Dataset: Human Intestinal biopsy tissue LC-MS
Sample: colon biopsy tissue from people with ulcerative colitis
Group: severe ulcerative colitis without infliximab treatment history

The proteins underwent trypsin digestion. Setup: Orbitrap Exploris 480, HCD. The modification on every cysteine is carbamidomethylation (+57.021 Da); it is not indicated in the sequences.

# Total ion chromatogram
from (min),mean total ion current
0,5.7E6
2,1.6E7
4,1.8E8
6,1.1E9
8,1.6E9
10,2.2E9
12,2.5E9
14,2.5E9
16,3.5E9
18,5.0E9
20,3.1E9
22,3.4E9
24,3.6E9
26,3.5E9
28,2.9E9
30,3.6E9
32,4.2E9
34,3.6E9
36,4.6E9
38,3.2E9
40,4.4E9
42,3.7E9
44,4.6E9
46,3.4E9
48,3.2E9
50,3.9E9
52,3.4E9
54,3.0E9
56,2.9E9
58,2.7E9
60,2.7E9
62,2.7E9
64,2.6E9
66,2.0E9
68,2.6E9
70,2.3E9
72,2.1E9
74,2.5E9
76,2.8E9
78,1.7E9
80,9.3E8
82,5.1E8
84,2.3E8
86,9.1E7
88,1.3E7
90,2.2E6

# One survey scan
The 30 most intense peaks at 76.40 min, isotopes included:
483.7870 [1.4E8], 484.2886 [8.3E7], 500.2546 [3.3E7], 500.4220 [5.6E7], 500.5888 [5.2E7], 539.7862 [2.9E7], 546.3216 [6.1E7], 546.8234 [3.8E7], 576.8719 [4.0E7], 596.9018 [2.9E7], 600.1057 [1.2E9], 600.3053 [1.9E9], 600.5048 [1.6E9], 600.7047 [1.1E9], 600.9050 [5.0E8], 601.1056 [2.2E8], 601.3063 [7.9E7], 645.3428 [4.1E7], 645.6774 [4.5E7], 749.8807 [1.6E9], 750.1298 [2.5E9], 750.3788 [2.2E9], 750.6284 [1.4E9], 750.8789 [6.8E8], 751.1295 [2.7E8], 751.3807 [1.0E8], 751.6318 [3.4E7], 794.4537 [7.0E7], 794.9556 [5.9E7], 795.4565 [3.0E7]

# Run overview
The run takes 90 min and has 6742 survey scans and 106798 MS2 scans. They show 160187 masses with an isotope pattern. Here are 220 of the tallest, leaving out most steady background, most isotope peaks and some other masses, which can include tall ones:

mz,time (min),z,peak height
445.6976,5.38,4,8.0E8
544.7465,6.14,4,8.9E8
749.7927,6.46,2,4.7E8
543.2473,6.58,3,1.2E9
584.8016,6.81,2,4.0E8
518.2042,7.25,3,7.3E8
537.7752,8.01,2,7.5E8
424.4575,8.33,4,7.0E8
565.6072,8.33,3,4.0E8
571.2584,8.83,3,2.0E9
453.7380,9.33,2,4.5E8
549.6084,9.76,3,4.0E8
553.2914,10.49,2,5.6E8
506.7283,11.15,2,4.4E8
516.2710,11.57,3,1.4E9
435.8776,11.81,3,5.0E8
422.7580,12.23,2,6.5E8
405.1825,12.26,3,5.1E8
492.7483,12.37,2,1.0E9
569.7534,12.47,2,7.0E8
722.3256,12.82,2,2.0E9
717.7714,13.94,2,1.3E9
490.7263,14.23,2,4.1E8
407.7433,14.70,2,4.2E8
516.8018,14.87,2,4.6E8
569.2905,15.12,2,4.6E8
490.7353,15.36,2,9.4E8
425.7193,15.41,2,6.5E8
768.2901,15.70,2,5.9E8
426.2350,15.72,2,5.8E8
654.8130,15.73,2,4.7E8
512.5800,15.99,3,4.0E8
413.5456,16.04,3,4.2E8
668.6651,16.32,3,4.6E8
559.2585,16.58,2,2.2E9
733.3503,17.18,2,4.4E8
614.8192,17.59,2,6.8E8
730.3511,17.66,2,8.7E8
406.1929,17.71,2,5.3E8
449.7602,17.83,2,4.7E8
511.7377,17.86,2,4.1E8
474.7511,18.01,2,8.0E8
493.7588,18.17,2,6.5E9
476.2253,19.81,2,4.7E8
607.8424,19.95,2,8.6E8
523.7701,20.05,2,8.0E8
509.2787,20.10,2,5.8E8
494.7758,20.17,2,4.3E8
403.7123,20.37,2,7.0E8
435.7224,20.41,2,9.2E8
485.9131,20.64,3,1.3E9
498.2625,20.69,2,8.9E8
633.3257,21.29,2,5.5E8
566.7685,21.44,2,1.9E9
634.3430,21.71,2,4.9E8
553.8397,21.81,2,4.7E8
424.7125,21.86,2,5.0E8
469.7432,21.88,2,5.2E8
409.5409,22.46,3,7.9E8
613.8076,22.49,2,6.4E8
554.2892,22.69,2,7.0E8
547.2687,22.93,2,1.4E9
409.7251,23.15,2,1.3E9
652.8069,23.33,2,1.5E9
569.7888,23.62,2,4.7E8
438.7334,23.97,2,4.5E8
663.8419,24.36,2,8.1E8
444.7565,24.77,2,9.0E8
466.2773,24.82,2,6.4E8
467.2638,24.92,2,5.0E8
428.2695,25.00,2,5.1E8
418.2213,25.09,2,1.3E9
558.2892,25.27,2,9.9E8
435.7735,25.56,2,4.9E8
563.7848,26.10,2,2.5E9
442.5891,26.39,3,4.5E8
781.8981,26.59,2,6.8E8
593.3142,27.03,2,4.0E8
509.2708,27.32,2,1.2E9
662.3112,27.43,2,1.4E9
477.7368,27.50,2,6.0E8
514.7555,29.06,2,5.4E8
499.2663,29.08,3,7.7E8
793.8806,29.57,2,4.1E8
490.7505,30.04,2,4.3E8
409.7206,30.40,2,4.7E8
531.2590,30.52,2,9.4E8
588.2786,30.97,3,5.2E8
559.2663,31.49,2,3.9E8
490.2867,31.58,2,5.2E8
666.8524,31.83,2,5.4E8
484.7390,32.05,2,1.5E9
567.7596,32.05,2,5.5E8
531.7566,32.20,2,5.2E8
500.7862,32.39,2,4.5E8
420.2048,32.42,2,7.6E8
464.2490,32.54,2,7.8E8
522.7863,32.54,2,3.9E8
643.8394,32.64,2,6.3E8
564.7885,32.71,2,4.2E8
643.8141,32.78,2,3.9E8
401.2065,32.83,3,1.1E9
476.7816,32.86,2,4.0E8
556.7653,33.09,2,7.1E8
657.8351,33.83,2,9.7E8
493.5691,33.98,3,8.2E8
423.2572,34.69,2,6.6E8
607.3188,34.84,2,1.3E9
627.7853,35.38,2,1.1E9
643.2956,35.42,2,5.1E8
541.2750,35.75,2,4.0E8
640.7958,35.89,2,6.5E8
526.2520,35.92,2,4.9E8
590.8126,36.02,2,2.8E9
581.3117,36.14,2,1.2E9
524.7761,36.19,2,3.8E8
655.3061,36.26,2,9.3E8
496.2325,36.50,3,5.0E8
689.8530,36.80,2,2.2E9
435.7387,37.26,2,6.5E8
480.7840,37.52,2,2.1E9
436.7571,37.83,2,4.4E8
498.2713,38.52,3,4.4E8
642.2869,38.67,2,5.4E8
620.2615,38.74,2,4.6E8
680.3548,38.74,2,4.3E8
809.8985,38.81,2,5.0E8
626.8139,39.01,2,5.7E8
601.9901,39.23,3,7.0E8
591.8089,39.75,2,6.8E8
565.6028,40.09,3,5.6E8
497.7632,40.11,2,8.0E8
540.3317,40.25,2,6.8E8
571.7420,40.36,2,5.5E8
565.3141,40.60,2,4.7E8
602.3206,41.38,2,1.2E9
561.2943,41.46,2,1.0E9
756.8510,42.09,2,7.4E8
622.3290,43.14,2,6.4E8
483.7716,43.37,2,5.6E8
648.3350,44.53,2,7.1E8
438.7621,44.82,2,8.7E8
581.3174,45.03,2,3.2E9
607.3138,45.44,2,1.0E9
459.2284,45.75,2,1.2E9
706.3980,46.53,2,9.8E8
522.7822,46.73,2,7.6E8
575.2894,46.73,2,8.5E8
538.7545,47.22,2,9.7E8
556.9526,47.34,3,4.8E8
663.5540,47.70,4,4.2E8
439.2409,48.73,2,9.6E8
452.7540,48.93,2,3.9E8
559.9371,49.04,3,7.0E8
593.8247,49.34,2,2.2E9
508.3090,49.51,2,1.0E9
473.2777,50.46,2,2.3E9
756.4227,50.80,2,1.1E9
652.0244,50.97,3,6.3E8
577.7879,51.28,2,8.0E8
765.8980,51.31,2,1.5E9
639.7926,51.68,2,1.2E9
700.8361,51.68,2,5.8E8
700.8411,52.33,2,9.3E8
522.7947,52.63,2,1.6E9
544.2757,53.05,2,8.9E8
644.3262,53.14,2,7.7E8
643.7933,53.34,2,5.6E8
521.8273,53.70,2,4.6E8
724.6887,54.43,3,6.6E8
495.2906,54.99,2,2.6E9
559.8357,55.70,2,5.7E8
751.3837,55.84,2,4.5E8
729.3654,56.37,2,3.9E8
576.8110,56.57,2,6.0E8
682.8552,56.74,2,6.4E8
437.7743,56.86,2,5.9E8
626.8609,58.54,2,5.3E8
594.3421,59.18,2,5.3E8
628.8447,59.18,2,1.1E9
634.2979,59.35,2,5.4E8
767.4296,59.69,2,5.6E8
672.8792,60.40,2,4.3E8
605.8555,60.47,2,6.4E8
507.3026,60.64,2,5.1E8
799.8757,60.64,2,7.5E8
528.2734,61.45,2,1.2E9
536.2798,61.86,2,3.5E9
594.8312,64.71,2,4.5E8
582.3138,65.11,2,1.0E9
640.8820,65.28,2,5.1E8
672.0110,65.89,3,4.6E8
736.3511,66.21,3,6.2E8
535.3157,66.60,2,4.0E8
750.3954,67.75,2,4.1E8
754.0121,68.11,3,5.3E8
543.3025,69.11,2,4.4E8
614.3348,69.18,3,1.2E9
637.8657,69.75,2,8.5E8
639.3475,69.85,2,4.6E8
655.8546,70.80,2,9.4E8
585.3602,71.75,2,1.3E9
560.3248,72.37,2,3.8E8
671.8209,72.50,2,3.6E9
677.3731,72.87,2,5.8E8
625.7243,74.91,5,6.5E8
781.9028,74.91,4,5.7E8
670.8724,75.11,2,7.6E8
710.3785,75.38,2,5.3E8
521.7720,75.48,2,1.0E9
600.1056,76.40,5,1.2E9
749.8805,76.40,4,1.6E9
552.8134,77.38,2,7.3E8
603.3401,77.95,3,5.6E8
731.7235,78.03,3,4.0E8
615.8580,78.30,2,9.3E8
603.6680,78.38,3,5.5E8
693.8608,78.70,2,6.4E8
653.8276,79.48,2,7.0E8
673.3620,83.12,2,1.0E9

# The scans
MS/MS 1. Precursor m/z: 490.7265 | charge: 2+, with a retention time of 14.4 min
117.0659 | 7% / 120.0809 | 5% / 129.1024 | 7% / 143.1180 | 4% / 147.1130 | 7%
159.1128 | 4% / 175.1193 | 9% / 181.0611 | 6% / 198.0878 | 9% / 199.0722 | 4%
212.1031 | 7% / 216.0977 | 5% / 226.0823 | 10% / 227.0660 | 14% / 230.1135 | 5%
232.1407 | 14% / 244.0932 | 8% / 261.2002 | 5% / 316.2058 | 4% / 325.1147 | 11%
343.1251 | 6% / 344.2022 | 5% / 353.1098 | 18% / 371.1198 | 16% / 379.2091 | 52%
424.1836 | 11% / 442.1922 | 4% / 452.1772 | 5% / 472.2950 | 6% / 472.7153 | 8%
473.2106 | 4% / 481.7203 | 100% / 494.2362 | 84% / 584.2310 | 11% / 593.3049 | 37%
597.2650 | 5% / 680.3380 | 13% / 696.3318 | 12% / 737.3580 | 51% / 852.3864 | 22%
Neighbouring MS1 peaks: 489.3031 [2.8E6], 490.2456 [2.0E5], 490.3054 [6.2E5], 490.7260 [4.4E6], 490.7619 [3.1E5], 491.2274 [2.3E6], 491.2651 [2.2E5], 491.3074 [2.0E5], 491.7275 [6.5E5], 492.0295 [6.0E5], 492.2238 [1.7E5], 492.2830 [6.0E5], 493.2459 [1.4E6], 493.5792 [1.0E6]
Rank 1: QDGSVDFGR (0.99)
Assignments:
* 175.12 = y1
* 232.14 = y2
* 379.21 = y3
* 494.24 = y4
* 593.30 = y5
* 680.34 = y6
* 737.36 = y7
* 852.39 = y8
* 244.09 = b2
* 226.08 = b2-H2O
* 227.07 = b2-NH3
* 371.12 = b4-NH3
* 584.23 = b6-H2O
* 216.10 = a2
* 481.72 = precursor-H2O++
* 120.08 = imm F

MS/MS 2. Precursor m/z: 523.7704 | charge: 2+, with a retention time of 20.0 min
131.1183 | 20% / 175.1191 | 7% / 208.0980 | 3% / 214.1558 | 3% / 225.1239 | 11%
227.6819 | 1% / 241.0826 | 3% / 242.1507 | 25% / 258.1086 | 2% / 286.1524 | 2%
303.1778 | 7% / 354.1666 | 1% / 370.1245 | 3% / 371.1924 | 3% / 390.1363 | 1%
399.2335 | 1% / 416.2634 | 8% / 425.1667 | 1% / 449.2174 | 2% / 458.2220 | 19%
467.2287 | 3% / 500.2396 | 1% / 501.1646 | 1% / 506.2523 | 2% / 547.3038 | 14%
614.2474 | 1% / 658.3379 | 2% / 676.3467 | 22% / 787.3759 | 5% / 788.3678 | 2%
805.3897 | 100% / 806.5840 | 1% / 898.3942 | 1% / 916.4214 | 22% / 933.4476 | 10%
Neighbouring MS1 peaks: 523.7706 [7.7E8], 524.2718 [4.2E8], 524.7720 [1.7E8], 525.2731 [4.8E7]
Rank 1: LQEEMLQR (0.99)
Assignments:
* 175.12 = y1
* 303.18 = y2
* 416.26 = y3
* 547.30 = y4
* 676.35 = y5
* 805.39 = y6
* 933.45 = y7
* 467.23 = y7++
* 242.15 = b2
* 371.19 = b3
* 500.24 = b4
* 286.15 = y2-NH3
* 399.23 = y3-NH3
* 658.34 = y5-H2O
* 787.38 = y6-H2O
* 788.37 = y6-NH3
* 916.42 = y7-NH3
* 458.22 = y7-H2O++
* 225.12 = b2-NH3
* 354.17 = b3-NH3
* 614.25 = b5-NH3
* 214.16 = a2
* 258.11 = internal QE
* 390.14 = internal EEM

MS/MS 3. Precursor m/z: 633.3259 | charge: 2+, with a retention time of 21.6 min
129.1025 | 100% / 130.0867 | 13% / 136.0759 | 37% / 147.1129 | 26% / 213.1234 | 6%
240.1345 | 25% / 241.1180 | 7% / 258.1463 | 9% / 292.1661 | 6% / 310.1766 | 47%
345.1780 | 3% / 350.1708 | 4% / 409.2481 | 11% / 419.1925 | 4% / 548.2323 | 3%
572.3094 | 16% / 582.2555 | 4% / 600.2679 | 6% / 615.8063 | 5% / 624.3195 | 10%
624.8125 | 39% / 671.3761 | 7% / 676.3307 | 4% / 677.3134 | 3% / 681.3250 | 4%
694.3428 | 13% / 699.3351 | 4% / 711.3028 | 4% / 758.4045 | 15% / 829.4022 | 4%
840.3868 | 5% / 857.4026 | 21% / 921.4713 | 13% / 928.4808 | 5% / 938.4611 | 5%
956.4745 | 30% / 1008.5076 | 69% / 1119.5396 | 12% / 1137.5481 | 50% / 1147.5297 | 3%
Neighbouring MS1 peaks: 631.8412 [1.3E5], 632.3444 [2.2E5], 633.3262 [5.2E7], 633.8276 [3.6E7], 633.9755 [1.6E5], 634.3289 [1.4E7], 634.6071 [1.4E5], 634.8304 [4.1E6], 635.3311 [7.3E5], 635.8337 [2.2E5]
Rank 1: KESYSVYVYK (0.99)
Assignments:
* 147.11 = y1
* 310.18 = y2
* 409.25 = y3
* 572.31 = y4
* 671.38 = y5
* 758.40 = y6
* 921.47 = y7
* 1008.51 = y8
* 1137.55 = y9
* 258.15 = b2
* 345.18 = b3
* 694.34 = b6
* 857.40 = b7
* 956.47 = b8
* 1119.54 = b9
* 129.10 = y1-H2O
* 130.09 = y1-NH3
* 292.17 = y2-H2O
* 240.13 = b2-H2O
* 241.12 = b2-NH3
* 676.33 = b6-H2O
* 677.31 = b6-NH3
* 840.39 = b7-NH3
* 938.46 = b8-H2O
* 928.48 = a8
* 624.32 = precursor-H2O++
* 624.81 = precursor-NH3++
* 350.17 = internal YSV
* 136.08 = imm Y

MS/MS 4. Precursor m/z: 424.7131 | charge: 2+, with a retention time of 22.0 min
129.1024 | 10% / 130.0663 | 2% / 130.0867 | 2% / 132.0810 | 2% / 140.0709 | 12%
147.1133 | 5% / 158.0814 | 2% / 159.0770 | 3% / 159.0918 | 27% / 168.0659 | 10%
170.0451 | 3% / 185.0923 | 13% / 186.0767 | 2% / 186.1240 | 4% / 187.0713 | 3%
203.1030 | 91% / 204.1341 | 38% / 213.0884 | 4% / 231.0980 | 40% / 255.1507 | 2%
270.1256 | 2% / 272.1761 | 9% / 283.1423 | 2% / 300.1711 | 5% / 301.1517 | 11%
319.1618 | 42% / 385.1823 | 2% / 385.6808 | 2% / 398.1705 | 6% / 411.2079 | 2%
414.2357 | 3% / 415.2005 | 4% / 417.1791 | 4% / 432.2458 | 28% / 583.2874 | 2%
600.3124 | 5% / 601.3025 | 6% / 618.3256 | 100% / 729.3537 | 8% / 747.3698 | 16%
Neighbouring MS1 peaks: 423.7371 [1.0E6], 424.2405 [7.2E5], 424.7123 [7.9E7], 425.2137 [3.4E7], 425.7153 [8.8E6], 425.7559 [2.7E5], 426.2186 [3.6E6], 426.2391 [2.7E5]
Rank 1: TEWLDGK (0.99)
Assignments:
* 147.11 = y1
* 204.13 = y2
* 319.16 = y3
* 432.25 = y4
* 618.33 = y5
* 747.37 = y6
* 231.10 = b2
* 417.18 = b3
* 129.10 = y1-H2O
* 130.09 = y1-NH3
* 186.12 = y2-H2O
* 301.15 = y3-H2O
* 414.24 = y4-H2O
* 600.31 = y5-H2O
* 601.30 = y5-NH3
* 729.35 = y6-H2O
* 213.09 = b2-H2O
* 203.10 = a2
* 272.18 = internal WL-CO
* 300.17 = internal WL
* 415.20 = internal WLD
* 159.09 = imm W

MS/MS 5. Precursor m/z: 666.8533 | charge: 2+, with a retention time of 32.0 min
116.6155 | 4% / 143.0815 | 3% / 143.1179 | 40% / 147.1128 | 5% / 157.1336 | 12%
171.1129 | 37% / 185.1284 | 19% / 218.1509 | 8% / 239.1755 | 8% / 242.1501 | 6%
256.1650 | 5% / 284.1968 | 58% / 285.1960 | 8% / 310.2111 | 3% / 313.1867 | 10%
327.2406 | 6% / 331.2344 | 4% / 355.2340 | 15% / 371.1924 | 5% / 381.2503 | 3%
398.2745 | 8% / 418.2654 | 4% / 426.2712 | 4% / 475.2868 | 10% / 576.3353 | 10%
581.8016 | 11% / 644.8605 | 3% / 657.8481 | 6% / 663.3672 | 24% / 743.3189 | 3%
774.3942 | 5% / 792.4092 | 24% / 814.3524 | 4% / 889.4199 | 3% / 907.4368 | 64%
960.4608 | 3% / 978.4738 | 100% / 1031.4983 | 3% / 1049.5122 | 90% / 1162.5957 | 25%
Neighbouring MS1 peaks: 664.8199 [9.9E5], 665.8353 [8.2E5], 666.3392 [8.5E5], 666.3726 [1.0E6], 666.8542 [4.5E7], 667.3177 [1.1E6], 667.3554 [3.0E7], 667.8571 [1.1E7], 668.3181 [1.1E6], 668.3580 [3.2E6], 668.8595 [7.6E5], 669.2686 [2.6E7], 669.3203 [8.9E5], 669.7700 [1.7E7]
Rank 1: GILAADESTGSIAK (0.99)
Assignments:
* 147.11 = y1
* 218.15 = y2
* 331.23 = y3
* 418.27 = y4
* 475.29 = y5
* 576.34 = y6
* 663.37 = y7
* 792.41 = y8
* 907.44 = y9
* 978.47 = y10
* 1049.51 = y11
* 1162.60 = y12
* 581.80 = y12++
* 171.11 = b2
* 284.20 = b3
* 355.23 = b4
* 426.27 = b5
* 774.39 = y8-H2O
* 889.42 = y9-H2O
* 960.46 = y10-H2O
* 1031.50 = y11-H2O
* 143.12 = a2
* 327.24 = a4
* 398.27 = a5
* 657.85 = precursor-H2O++
* 143.08 = internal AA
* 157.13 = internal LA-CO
* 185.13 = internal LA
* 256.17 = internal LAA
* 371.19 = internal LAAD

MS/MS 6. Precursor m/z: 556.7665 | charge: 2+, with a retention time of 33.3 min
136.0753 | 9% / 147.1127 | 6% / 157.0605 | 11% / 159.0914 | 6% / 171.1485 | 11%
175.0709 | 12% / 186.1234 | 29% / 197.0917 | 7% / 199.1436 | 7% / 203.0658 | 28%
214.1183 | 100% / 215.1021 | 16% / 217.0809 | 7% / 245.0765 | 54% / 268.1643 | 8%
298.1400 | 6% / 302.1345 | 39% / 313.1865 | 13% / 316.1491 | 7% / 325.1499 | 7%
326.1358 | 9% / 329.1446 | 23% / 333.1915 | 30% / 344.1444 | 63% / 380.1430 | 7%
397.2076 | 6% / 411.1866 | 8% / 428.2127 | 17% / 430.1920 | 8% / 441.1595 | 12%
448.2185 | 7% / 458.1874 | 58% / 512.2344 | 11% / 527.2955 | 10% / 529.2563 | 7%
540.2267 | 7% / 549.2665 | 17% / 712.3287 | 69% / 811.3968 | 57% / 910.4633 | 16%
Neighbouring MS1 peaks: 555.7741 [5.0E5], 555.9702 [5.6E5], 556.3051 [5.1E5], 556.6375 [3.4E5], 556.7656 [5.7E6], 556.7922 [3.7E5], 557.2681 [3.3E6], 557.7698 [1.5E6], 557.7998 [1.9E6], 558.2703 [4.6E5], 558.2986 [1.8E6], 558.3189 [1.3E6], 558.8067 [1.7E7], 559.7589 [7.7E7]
Rank 1: SDVVYTDWK (0.99)
Assignments:
* 147.11 = y1
* 333.19 = y2
* 448.22 = y3
* 549.27 = y4
* 712.33 = y5
* 811.40 = y6
* 910.46 = y7
* 203.07 = b2
* 302.13 = b3
* 175.07 = a2
* 380.14 = internal YTD
* 136.08 = imm Y
* 159.09 = imm W

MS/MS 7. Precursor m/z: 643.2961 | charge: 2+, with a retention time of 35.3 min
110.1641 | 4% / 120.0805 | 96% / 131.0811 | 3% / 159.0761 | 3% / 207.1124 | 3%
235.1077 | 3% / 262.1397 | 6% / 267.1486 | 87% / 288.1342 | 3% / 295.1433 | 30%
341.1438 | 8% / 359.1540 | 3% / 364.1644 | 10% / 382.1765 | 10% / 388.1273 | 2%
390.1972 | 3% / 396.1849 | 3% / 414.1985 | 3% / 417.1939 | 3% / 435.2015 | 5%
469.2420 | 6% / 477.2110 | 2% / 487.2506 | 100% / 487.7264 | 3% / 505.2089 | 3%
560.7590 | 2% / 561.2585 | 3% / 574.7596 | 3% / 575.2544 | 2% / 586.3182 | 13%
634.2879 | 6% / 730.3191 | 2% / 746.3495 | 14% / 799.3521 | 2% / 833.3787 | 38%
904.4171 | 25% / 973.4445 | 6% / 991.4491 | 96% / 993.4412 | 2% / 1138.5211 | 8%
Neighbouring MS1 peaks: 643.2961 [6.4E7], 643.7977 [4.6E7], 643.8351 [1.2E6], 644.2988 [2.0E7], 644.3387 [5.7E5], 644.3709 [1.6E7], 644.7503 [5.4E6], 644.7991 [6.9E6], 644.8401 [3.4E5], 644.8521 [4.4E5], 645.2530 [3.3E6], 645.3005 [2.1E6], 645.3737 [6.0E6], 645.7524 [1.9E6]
Rank 1: FFSASCVPGADK (0.99)
Assignments:
* 262.14 = y2
* 390.20 = y4
* 487.25 = y5
* 586.32 = y6
* 746.35 = y7
* 833.38 = y8
* 417.19 = y8++
* 904.42 = y9
* 991.45 = y10
* 1138.52 = y11
* 295.14 = b2
* 382.18 = b3
* 469.24 = y5-H2O
* 973.44 = y10-H2O
* 560.76 = y11-H2O++
* 364.16 = b3-H2O
* 435.20 = b4-H2O
* 267.15 = a2
* 634.29 = precursor-H2O++
* 131.08 = internal SA-CO
* 159.08 = internal SA
* 207.11 = internal FS-CO
* 235.11 = internal FS
* 341.14 = internal PGAD
* 120.08 = imm F

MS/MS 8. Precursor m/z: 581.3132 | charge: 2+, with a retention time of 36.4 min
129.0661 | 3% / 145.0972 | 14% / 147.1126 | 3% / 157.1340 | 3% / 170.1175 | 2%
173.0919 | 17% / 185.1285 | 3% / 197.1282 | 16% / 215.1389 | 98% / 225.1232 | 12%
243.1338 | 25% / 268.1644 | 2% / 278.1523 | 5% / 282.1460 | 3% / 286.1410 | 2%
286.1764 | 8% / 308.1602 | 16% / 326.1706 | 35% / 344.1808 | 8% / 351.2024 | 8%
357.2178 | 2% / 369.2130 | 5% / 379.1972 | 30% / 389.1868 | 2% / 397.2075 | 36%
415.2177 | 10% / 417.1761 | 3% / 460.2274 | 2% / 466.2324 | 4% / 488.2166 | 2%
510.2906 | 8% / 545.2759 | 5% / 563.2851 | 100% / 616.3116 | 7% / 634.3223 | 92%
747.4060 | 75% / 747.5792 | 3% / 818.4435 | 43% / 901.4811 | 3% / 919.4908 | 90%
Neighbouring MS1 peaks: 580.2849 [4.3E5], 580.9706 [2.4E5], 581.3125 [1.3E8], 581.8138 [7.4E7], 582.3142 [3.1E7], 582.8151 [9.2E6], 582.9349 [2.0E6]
Rank 1: EITALAPSTMK (0.99)
Assignments:
* 147.11 = y1
* 278.15 = y2
* 379.20 = y3
* 466.23 = y4
* 563.29 = y5
* 282.15 = y5++
* 634.32 = y6
* 747.41 = y7
* 818.44 = y8
* 919.49 = y9
* 243.13 = b2
* 344.18 = b3
* 415.22 = b4
* 545.28 = y5-H2O
* 616.31 = y6-H2O
* 901.48 = y9-H2O
* 225.12 = b2-H2O
* 326.17 = b3-H2O
* 397.21 = b4-H2O
* 510.29 = b5-H2O
* 215.14 = a2
* 145.10 = internal TA-CO
* 157.13 = internal AL-CO
* 173.09 = internal TA
* 185.13 = internal AL
* 268.16 = internal ITA-H2O
* 286.14 = internal PST
* 286.18 = internal ITA
* 369.21 = internal LAPS

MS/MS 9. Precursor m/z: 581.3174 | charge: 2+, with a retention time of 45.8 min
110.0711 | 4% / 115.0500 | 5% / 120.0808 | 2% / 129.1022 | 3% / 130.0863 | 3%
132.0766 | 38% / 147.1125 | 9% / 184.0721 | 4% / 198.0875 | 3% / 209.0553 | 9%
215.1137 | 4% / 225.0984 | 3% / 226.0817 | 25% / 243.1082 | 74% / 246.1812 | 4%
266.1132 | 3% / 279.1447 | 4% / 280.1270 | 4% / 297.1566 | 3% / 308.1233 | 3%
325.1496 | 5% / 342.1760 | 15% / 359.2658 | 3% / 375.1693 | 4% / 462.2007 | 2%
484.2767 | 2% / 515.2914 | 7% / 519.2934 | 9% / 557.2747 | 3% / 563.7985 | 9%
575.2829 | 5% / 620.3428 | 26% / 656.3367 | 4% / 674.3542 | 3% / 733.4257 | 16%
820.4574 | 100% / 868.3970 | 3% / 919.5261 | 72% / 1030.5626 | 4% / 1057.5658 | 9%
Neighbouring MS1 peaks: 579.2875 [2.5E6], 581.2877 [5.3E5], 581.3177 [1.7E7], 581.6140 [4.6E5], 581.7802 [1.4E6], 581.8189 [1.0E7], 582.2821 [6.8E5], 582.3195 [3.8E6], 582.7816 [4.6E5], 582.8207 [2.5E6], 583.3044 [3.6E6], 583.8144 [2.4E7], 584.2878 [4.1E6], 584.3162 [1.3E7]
Rank 1: NQVSLTCLVK (0.99)
Assignments:
* 147.11 = y1
* 246.18 = y2
* 359.27 = y3
* 519.29 = y4
* 620.34 = y5
* 733.43 = y6
* 820.46 = y7
* 919.53 = y8
* 243.11 = b2
* 342.18 = b3
* 129.10 = y1-H2O
* 130.09 = y1-NH3
* 1030.56 = y9-NH3
* 515.29 = y9-H2O++
* 225.10 = b2-H2O
* 226.08 = b2-NH3
* 325.15 = b3-NH3
* 215.11 = a2
* 375.17 = internal LTC
* 462.20 = internal SLTC

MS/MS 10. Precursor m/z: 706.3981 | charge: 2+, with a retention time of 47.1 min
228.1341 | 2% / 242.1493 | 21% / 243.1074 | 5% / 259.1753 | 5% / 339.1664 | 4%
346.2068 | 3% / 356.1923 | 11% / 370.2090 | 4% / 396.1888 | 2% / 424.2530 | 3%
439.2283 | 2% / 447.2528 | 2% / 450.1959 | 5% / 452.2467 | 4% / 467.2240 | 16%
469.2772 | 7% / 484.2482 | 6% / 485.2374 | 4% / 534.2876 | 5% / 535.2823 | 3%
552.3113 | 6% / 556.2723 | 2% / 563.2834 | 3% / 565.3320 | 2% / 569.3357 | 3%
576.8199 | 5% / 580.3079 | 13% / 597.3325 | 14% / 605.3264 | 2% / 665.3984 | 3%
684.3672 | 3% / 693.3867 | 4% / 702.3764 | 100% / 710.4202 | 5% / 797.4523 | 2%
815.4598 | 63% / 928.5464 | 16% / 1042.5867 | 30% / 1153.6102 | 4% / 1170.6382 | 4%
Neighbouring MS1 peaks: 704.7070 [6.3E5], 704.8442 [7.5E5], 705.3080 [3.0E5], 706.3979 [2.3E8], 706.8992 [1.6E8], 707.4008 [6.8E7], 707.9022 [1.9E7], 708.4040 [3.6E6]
Rank 1: GALQNIIPASTGAAK (0.99)
Assignments:
* 346.21 = y4
* 447.25 = y5
* 534.29 = y6
* 605.33 = y7
* 702.38 = y8
* 815.46 = y9
* 928.55 = y10
* 1042.59 = y11
* 1170.64 = y12
* 242.15 = b3
* 370.21 = b4
* 484.25 = b5
* 597.33 = b6
* 710.42 = b7
* 684.37 = y8-H2O
* 797.45 = y9-H2O
* 1153.61 = y12-NH3
* 576.82 = y12-H2O++
* 467.22 = b5-NH3
* 580.31 = b6-NH3
* 693.39 = b7-NH3
* 569.34 = a6
* 228.13 = internal NI
* 243.11 = internal QN
* 356.19 = internal LQN
* 469.28 = internal LQNI
* 485.24 = internal PASTGA

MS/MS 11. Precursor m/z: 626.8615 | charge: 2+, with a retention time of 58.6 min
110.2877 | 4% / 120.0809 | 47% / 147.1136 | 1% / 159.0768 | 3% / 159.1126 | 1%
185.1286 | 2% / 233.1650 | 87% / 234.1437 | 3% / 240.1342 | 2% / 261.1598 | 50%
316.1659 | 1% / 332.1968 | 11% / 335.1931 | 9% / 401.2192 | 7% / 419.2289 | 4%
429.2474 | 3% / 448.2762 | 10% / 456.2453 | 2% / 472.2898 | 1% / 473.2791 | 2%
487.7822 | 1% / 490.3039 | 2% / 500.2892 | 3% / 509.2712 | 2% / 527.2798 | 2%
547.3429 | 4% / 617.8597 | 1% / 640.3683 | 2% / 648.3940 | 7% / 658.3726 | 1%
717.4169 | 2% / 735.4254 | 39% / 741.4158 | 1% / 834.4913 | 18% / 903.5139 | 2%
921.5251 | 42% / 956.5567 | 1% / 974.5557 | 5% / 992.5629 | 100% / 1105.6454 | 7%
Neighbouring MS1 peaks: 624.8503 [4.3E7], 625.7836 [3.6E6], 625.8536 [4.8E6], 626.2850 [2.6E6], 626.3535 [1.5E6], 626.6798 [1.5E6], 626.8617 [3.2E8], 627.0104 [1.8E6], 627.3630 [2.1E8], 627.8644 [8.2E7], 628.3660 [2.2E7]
Rank 1: FLASVSTVLTSK (0.99)
Assignments:
* 147.11 = y1
* 234.14 = y2
* 335.19 = y3
* 448.28 = y4
* 547.34 = y5
* 648.39 = y6
* 735.43 = y7
* 834.49 = y8
* 921.53 = y9
* 992.56 = y10
* 1105.65 = y11
* 261.16 = b2
* 332.20 = b3
* 419.23 = b4
* 717.42 = y7-H2O
* 903.51 = y9-H2O
* 974.56 = y10-H2O
* 487.78 = y10-H2O++
* 401.22 = b4-H2O
* 500.29 = b5-H2O
* 233.17 = a2
* 617.86 = precursor-H2O++
* 159.08 = internal AS
* 185.13 = internal LA
* 120.08 = imm F

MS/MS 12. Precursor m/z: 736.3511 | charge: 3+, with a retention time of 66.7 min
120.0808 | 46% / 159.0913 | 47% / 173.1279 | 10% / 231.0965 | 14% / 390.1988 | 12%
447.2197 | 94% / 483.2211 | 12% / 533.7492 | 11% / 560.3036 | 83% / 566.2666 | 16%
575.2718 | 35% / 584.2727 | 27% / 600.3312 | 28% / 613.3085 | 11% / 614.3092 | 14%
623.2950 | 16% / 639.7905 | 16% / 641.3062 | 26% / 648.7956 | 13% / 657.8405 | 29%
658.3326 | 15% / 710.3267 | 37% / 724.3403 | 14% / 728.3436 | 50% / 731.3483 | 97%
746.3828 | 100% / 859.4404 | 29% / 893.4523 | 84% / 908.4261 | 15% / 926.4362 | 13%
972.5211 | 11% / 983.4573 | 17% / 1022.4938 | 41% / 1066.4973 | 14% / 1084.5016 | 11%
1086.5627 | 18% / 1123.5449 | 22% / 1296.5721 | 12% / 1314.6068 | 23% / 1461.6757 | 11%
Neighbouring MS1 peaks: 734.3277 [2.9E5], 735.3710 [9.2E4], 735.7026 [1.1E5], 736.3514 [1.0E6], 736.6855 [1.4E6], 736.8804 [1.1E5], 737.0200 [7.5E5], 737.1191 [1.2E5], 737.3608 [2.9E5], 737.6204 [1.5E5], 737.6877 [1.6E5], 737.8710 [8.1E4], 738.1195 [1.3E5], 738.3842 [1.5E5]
Rank 1: EGFGHLSPTGTTEFWLGNEK (0.99)
Assignments:
* 390.20 = y3
* 447.22 = y4
* 560.30 = y5
* 746.38 = y6
* 893.45 = y7
* 1022.49 = y8
* 1123.54 = y9
* 641.31 = b6
* 728.34 = b7
* 926.44 = b9
* 983.46 = b10
* 1084.50 = b11
* 1314.61 = b13
* 1461.68 = b14
* 623.30 = b6-H2O
* 710.33 = b7-H2O
* 908.43 = b9-H2O
* 1066.50 = b11-H2O
* 533.75 = b11-H2O++
* 584.27 = b12-H2O++
* 1296.57 = b13-H2O
* 648.80 = b13-H2O++
* 613.31 = a6
* 231.10 = internal TE
* 120.08 = imm F
* 159.09 = imm W

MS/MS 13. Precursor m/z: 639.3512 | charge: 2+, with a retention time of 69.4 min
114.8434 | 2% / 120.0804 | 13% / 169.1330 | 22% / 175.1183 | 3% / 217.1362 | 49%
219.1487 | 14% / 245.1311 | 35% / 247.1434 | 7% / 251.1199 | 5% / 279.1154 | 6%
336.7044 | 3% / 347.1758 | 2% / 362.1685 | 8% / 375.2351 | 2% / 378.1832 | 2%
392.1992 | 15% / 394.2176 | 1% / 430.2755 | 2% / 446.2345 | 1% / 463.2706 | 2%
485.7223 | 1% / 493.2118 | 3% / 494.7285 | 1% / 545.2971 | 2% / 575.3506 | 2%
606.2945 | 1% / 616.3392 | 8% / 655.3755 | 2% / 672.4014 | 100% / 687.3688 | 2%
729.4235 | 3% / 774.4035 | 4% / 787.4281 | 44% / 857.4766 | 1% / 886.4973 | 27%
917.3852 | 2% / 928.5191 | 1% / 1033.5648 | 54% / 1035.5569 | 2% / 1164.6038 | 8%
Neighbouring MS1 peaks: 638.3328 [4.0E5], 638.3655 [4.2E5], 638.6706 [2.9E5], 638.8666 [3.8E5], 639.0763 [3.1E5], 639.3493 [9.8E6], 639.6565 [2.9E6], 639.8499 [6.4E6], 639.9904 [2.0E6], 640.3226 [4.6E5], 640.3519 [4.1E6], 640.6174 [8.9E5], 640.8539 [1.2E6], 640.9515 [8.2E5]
Rank 1: IMFVDPSLTVR (0.99)
Assignments:
* 175.12 = y1
* 375.24 = y3
* 575.35 = y5
* 672.40 = y6
* 336.70 = y6++
* 787.43 = y7
* 394.22 = y7++
* 886.50 = y8
* 1033.56 = y9
* 1164.60 = y10
* 245.13 = b2
* 392.20 = b3
* 606.29 = b5
* 655.38 = y6-NH3
* 217.14 = a2
* 219.15 = internal FV-CO
* 247.14 = internal FV
* 251.12 = internal MF-CO
* 279.12 = internal MF
* 362.17 = internal FVD
* 378.18 = internal MFV
* 493.21 = internal MFVD
* 120.08 = imm F
Probably co-isolated: CDRVDQLTAQLADLAAR, charge 3, m/z 639.33; its peaks: y4 430.28, y6 616.34, y7 729.42, y8 857.48, y9 928.52

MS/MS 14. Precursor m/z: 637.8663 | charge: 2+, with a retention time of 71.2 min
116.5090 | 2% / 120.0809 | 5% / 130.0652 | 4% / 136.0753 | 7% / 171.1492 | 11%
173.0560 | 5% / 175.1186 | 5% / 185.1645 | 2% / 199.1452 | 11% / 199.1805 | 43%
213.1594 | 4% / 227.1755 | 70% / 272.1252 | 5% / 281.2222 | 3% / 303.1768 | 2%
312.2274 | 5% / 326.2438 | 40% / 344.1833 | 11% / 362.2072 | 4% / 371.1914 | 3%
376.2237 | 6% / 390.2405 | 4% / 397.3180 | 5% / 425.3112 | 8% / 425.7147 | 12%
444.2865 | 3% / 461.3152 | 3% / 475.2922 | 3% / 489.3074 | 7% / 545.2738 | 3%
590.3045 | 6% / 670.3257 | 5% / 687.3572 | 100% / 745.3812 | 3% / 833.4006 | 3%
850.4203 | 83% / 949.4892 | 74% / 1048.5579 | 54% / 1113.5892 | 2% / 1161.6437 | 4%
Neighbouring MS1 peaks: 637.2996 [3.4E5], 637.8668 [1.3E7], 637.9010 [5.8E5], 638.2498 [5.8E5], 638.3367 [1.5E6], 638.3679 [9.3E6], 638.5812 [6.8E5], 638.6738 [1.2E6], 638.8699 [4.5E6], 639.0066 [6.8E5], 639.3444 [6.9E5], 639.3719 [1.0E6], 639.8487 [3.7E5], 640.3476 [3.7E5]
Rank 1: LLVVYPWTQR (0.99)
Assignments:
* 175.12 = y1
* 303.18 = y2
* 590.30 = y4
* 687.36 = y5
* 344.18 = y5++
* 850.42 = y6
* 425.71 = y6++
* 949.49 = y7
* 1048.56 = y8
* 1161.64 = y9
* 227.18 = b2
* 326.24 = b3
* 425.31 = b4
* 670.33 = y5-NH3
* 833.40 = y6-NH3
* 199.18 = a2
* 397.32 = a4
* 171.15 = internal VV-CO
* 185.16 = internal LV-CO
* 199.15 = internal VV
* 213.16 = internal LV
* 312.23 = internal LVV
* 362.21 = internal VVY
* 475.29 = internal LVVY
* 136.08 = imm Y

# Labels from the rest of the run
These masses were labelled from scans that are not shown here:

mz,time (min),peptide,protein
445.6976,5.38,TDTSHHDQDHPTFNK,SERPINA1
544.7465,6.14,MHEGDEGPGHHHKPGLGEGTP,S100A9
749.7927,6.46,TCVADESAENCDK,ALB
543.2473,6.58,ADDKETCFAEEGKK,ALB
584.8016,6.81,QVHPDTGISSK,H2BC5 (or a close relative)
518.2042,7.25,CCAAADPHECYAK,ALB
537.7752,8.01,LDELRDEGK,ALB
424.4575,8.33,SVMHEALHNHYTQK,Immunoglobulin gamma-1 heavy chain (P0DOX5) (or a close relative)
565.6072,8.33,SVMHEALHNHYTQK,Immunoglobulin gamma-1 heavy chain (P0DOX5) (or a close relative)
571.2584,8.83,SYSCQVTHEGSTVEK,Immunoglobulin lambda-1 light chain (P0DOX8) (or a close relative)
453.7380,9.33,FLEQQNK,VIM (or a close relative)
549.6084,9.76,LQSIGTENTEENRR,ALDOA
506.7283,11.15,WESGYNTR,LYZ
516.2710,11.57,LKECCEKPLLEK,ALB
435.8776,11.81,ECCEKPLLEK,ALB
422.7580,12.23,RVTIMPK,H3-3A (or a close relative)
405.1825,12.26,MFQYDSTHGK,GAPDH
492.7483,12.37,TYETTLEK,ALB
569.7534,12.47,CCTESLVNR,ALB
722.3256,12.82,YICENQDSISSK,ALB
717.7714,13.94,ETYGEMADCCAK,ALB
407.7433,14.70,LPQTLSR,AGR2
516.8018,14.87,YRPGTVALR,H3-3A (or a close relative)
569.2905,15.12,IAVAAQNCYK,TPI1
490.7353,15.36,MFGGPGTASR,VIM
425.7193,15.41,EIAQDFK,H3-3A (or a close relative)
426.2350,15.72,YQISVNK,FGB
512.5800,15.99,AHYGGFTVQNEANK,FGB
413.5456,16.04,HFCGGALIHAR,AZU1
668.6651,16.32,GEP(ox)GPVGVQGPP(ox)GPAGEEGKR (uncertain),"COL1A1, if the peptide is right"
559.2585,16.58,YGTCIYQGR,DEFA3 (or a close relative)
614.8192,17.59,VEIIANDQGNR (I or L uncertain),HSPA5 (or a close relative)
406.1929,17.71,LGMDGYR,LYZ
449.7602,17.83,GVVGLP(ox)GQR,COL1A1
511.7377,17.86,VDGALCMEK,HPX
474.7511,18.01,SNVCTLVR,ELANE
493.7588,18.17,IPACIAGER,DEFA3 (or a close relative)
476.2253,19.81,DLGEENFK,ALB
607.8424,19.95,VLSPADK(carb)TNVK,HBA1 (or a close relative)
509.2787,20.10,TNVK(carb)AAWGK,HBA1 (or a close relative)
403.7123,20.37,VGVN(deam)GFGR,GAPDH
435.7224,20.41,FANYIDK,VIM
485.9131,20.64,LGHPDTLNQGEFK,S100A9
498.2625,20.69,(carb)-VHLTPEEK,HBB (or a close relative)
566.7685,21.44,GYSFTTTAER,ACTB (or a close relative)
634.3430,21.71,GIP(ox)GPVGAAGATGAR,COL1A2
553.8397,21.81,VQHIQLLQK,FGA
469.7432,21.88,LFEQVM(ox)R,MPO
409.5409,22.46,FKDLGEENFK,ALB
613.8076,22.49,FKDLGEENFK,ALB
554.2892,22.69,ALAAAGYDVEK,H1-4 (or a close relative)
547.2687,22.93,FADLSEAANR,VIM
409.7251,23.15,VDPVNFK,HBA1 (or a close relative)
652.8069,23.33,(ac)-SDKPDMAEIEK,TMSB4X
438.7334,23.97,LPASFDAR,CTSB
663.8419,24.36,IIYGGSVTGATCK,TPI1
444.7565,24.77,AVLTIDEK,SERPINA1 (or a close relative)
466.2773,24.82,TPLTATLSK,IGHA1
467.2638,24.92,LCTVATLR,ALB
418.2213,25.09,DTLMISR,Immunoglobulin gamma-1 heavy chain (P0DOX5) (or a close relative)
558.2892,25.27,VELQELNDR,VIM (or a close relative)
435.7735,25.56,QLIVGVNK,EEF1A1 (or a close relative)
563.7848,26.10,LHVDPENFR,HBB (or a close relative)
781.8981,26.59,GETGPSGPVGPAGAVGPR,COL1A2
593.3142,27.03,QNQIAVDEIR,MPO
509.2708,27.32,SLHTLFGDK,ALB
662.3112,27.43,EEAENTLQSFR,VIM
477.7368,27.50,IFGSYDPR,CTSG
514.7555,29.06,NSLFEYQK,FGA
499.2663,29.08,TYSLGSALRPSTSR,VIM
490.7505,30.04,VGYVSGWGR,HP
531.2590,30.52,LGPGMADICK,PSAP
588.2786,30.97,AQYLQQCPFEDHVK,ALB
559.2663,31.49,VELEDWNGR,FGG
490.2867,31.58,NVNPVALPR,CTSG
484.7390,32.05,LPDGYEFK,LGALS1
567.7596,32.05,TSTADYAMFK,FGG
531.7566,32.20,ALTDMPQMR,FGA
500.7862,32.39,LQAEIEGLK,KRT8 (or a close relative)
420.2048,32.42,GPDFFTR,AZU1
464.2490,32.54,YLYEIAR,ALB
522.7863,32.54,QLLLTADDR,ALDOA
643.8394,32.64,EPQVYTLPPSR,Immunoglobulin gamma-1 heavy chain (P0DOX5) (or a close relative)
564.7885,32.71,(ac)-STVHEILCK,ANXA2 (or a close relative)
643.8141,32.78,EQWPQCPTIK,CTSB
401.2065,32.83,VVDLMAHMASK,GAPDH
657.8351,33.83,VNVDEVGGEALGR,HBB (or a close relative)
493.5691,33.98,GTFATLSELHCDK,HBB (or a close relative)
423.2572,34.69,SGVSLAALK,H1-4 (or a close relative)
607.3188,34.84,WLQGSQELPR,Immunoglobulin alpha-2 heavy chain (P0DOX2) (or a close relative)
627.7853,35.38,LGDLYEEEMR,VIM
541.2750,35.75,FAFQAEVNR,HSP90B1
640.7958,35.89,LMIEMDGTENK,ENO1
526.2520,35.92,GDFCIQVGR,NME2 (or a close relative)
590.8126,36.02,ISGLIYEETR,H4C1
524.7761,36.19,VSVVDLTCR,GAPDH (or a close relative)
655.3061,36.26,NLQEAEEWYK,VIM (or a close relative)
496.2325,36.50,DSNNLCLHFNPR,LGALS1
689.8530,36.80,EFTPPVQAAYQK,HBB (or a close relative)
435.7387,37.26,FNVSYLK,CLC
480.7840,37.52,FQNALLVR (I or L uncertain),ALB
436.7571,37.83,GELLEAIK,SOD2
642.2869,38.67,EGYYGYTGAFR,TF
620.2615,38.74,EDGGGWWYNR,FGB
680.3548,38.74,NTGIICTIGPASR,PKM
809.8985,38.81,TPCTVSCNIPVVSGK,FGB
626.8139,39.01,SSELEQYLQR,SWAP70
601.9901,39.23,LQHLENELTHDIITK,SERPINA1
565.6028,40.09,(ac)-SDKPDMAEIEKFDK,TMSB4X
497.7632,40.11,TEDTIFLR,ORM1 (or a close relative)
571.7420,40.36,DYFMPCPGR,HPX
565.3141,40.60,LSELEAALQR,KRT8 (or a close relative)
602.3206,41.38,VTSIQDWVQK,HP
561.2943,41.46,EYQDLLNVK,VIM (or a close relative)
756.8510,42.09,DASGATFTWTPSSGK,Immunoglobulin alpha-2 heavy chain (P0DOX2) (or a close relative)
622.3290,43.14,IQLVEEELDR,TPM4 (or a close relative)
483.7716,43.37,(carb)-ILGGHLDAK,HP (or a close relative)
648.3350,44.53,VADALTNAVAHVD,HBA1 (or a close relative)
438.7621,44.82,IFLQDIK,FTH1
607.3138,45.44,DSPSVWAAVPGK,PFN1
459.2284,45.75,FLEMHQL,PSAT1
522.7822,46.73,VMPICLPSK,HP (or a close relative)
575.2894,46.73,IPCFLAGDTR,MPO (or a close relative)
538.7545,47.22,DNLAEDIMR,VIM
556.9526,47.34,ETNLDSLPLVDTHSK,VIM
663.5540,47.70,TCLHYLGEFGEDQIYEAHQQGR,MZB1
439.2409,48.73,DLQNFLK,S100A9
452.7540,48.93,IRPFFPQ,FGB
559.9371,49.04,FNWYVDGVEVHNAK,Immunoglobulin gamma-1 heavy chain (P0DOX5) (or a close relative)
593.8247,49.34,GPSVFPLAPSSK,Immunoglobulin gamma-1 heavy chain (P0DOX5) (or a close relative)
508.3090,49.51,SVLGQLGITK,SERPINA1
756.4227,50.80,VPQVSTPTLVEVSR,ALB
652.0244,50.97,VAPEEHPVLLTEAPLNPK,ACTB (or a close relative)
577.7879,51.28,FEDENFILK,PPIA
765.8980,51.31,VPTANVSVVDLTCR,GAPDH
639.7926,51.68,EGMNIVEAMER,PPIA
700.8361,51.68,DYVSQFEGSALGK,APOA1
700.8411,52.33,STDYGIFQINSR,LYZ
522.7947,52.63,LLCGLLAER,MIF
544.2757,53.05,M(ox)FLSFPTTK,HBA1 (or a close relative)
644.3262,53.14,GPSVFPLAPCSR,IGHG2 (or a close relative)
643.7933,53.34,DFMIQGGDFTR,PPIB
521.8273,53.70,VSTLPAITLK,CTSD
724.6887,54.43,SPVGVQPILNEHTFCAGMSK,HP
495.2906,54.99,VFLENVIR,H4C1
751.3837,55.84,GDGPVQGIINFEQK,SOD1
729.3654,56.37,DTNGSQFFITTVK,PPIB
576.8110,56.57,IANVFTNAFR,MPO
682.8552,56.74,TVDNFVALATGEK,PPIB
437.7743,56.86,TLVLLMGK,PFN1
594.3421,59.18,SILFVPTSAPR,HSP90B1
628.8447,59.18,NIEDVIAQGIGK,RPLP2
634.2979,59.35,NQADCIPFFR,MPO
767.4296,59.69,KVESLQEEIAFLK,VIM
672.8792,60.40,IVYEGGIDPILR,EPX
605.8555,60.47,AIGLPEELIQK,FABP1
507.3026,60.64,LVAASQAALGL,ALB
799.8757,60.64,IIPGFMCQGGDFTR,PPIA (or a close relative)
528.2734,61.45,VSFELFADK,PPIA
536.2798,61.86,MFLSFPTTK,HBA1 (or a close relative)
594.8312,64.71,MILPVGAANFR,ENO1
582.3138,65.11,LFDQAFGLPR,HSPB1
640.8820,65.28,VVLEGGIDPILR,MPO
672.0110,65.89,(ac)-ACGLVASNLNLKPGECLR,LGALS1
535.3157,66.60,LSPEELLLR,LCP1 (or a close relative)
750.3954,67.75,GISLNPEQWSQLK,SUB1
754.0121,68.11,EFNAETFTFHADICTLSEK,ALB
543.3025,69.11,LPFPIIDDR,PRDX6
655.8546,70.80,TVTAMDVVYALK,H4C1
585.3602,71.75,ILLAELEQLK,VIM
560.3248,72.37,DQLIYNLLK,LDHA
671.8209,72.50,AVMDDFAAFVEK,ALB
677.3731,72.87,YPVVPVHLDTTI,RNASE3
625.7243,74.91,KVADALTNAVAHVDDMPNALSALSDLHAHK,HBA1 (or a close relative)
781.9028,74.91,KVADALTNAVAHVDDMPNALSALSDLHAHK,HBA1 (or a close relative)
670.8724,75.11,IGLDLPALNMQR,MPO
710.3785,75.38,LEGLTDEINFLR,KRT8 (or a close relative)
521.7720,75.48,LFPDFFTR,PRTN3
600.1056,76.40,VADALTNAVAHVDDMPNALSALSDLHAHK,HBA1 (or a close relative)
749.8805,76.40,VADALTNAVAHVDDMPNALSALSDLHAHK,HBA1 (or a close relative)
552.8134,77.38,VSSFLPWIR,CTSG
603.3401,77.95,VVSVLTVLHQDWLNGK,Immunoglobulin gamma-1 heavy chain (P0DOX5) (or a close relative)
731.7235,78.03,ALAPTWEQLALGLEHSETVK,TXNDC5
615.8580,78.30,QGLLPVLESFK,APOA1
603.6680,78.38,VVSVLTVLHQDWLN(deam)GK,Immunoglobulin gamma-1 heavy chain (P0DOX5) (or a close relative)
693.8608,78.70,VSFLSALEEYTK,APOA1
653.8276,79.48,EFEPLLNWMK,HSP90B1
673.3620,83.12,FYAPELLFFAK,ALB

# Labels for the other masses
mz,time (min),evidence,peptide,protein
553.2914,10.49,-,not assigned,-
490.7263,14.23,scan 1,QDGSVDFGR,FGB
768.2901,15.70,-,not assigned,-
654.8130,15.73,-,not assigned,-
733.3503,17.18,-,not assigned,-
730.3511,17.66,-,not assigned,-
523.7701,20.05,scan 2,LQEEMLQR,VIM
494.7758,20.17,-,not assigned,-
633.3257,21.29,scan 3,KESYSVYVYK,H2BC5 (or a close relative)
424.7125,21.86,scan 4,TEWLDGK,PPIA (or a close relative)
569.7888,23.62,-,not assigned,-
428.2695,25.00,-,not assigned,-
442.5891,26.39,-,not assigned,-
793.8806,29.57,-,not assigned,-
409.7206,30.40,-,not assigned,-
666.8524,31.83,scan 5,GILAADESTGSIAK,ALDOA
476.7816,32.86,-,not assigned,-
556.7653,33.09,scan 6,SDVVYTDWK,ORM1
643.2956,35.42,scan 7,FFSASCVPGADK,LTF
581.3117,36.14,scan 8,EITALAPSTMK,ACTB (or a close relative)
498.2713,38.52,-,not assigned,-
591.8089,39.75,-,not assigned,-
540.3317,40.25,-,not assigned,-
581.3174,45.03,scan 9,NQVSLTCLVK,Immunoglobulin gamma-1 heavy chain (P0DOX5) (or a close relative)
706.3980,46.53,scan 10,GALQNIIPASTGAAK,GAPDH
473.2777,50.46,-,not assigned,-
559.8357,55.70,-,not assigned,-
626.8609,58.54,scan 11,FLASVSTVLTSK,HBA1 (or a close relative)
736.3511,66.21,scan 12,EGFGHLSPTGTTEFWLGNEK,FGG
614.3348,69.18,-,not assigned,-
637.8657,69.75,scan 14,LLVVYPWTQR,HBB (or a close relative)
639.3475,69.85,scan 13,IMFVDPSLTVR,AGR2 (or a close relative)

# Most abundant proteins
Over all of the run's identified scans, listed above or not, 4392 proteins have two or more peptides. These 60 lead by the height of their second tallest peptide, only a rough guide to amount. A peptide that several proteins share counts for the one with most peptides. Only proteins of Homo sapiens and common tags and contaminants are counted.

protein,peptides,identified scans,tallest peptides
"Histone H4 (H4C1, P62805)",26,85,2.8E9 2.6E9 9.4E8
"Hemoglobin subunit beta (HBB, P68871)",50,446,3.7E9 2.5E9 2.2E9
"Albumin (ALB, P02768)",181,693,3.6E9 2.2E9 2.1E9
Immunoglobulin gamma-1 heavy chain (P0DOX5),105,309,3.2E9 2.2E9 1.3E9
"Neutrophil defensin 3 (DEFA3, P59666)",13,125,6.5E9 2.2E9 3.3E8
"Histone H2A type 1-B/E (H2AC4, P04908) (or a close relative)",24,101,2.9E9 2.0E9 2.9E8
"Actin, cytoplasmic 1 (ACTB, P60709)",94,333,1.9E9 1.8E9 1.5E9
"Hemoglobin subunit alpha (HBA1, P69905)",66,435,3.5E9 1.6E9 1.3E9
"Vimentin (VIM, P08670)",98,302,1.4E9 1.4E9 1.3E9
"Peptidyl-prolyl cis-trans isomerase A (PPIA, P62937)",33,153,1.2E9 1.2E9 8.0E8
"Glyceraldehyde-3-phosphate dehydrogenase (GAPDH, P04406)",74,211,1.5E9 1.1E9 9.8E8
"Protein S100-A9 (S100A9, P06702)",32,77,1.3E9 9.6E8 8.9E8
"Alpha-1-antitrypsin (SERPINA1, P01009)",64,138,1.0E9 9.0E8 8.0E8
Immunoglobulin alpha-2 heavy chain (P0DOX2),43,124,1.3E9 7.7E8 7.4E8
"Myeloperoxidase (MPO, P05164)",86,209,8.5E8 7.6E8 6.0E8
"Haptoglobin (HP, P00738)",64,172,1.2E9 7.6E8 6.6E8
"Alpha-1-acid glycoprotein 1 (ORM1, P02763)",19,38,8.0E8 7.1E8 3.4E8
"Histone H1.4 (H1-4, P10412)",10,34,1.0E9 7.0E8 6.6E8
"Histone H3.3 (H3-3A, P84243)",19,34,1.3E9 6.5E8 6.5E8
"Apolipoprotein A-I (APOA1, P02647)",40,77,9.3E8 6.4E8 5.8E8
"Cathepsin G (CTSG, P08311)",32,90,7.3E8 6.0E8 5.2E8
"Profilin-1 (PFN1, P07737)",30,81,1.0E9 5.9E8 2.6E8
"Peptidyl-prolyl cis-trans isomerase B (PPIB, P23284)",29,90,6.4E8 5.6E8 3.9E8
"Thymosin beta-4 (TMSB4X, P62328)",8,24,1.5E9 5.6E8 1.7E8
"Fibrinogen gamma chain (FGG, P02679)",85,205,6.2E8 5.5E8 3.9E8
"Histone H2B type 1-D (H2BC5, P58876) (or a close relative)",25,78,7.5E8 5.5E8 4.0E8
"Endoplasmin (HSP90B1, P14625)",75,146,7.0E8 5.3E8 4.0E8
"Lysozyme C (LYZ, P61626)",26,49,9.3E8 5.3E8 4.4E8
"Fibrinogen alpha chain (FGA, P02671)",80,162,5.4E8 5.2E8 4.7E8
"Lactotransferrin (LTF, P02788)",77,167,5.2E8 5.1E8 2.8E8
"Fibrinogen beta chain (FGB, P02675)",89,194,5.8E8 5.0E8 4.6E8
"Galectin-1 (LGALS1, P09382)",28,79,1.5E9 5.0E8 4.6E8
"Collagen alpha-2(I) chain (COL1A2, P08123)",48,103,6.8E8 4.9E8 3.3E8
"Keratin, type II cytoskeletal 8 (KRT8, P05787)",45,94,5.3E8 4.7E8 4.5E8
"Collagen alpha-1(I) chain (COL1A1, P02452)",48,124,4.7E8 4.6E8 3.6E8
"Endoplasmic reticulum chaperone BiP (HSPA5, P11021)",54,102,6.8E8 4.6E8 2.1E8
"Triosephosphate isomerase (TPI1, P60174)",38,82,8.1E8 4.6E8 4.3E8
"Alpha-enolase (ENO1, P06733)",44,89,6.5E8 4.5E8 3.2E8
"Anterior gradient protein 2 homolog (AGR2, O95994)",27,90,4.6E8 4.2E8 3.3E8
"Azurocidin (AZU1, P20160)",23,68,7.6E8 4.2E8 3.6E8
"Hemopexin (HPX, P02790)",51,107,5.5E8 4.1E8 3.5E8
"Fructose-bisphosphate aldolase A (ALDOA, P04075)",54,100,5.4E8 4.0E8 3.9E8
"Cathepsin B (CTSB, P07858)",26,51,4.5E8 3.9E8 3.6E8
"Superoxide dismutase [Mn], mitochondrial (SOD2, P04179)",44,83,4.4E8 3.7E8 2.2E8
"Annexin A2 (ANXA2, P07355)",42,74,4.2E8 3.6E8 2.8E8
"L-lactate dehydrogenase A chain (LDHA, P00338)",32,64,3.8E8 3.6E8 2.4E8
"Myeloblastin (PRTN3, P24158)",26,57,1.0E9 3.6E8 1.4E8
"Serotransferrin (TF, P02787)",98,173,5.4E8 3.5E8 3.5E8
"Pyruvate kinase PKM (PKM, P14618)",57,109,4.3E8 3.5E8 2.8E8
"Heat shock protein beta-1 (HSPB1, P04792)",27,69,1.0E9 3.4E8 2.1E8
"Prosaposin (PSAP, P07602)",45,87,9.4E8 3.3E8 1.9E8
"Cathepsin D (CTSD, P07339)",30,58,4.6E8 3.3E8 2.7E8
"Galectin-3 (LGALS3, P17931)",18,42,3.8E8 3.3E8 2.2E8
"Transgelin-2 (TAGLN2, P37802)",21,40,3.6E8 3.3E8 3.3E8
"Elongation factor 1-alpha 1 (EEF1A1, P68104) (or a close relative)",46,95,4.9E8 3.2E8 2.7E8
"10 kDa heat shock protein, mitochondrial (HSPE1, P61604)",16,39,3.5E8 3.2E8 1.7E8
"Activated RNA polymerase II transcriptional coactivator p15 (SUB1, P53999)",11,24,4.1E8 3.2E8 2.2E8
"Collagen alpha-1(III) chain (COL3A1, P02461)",48,120,3.8E8 3.1E8 2.8E8
"Nucleoside diphosphate kinase B (NME2, P22392)",28,52,4.9E8 3.1E8 1.8E8
"Cystatin-B (CSTB, P04080)",20,35,3.4E8 3.1E8 2.8E8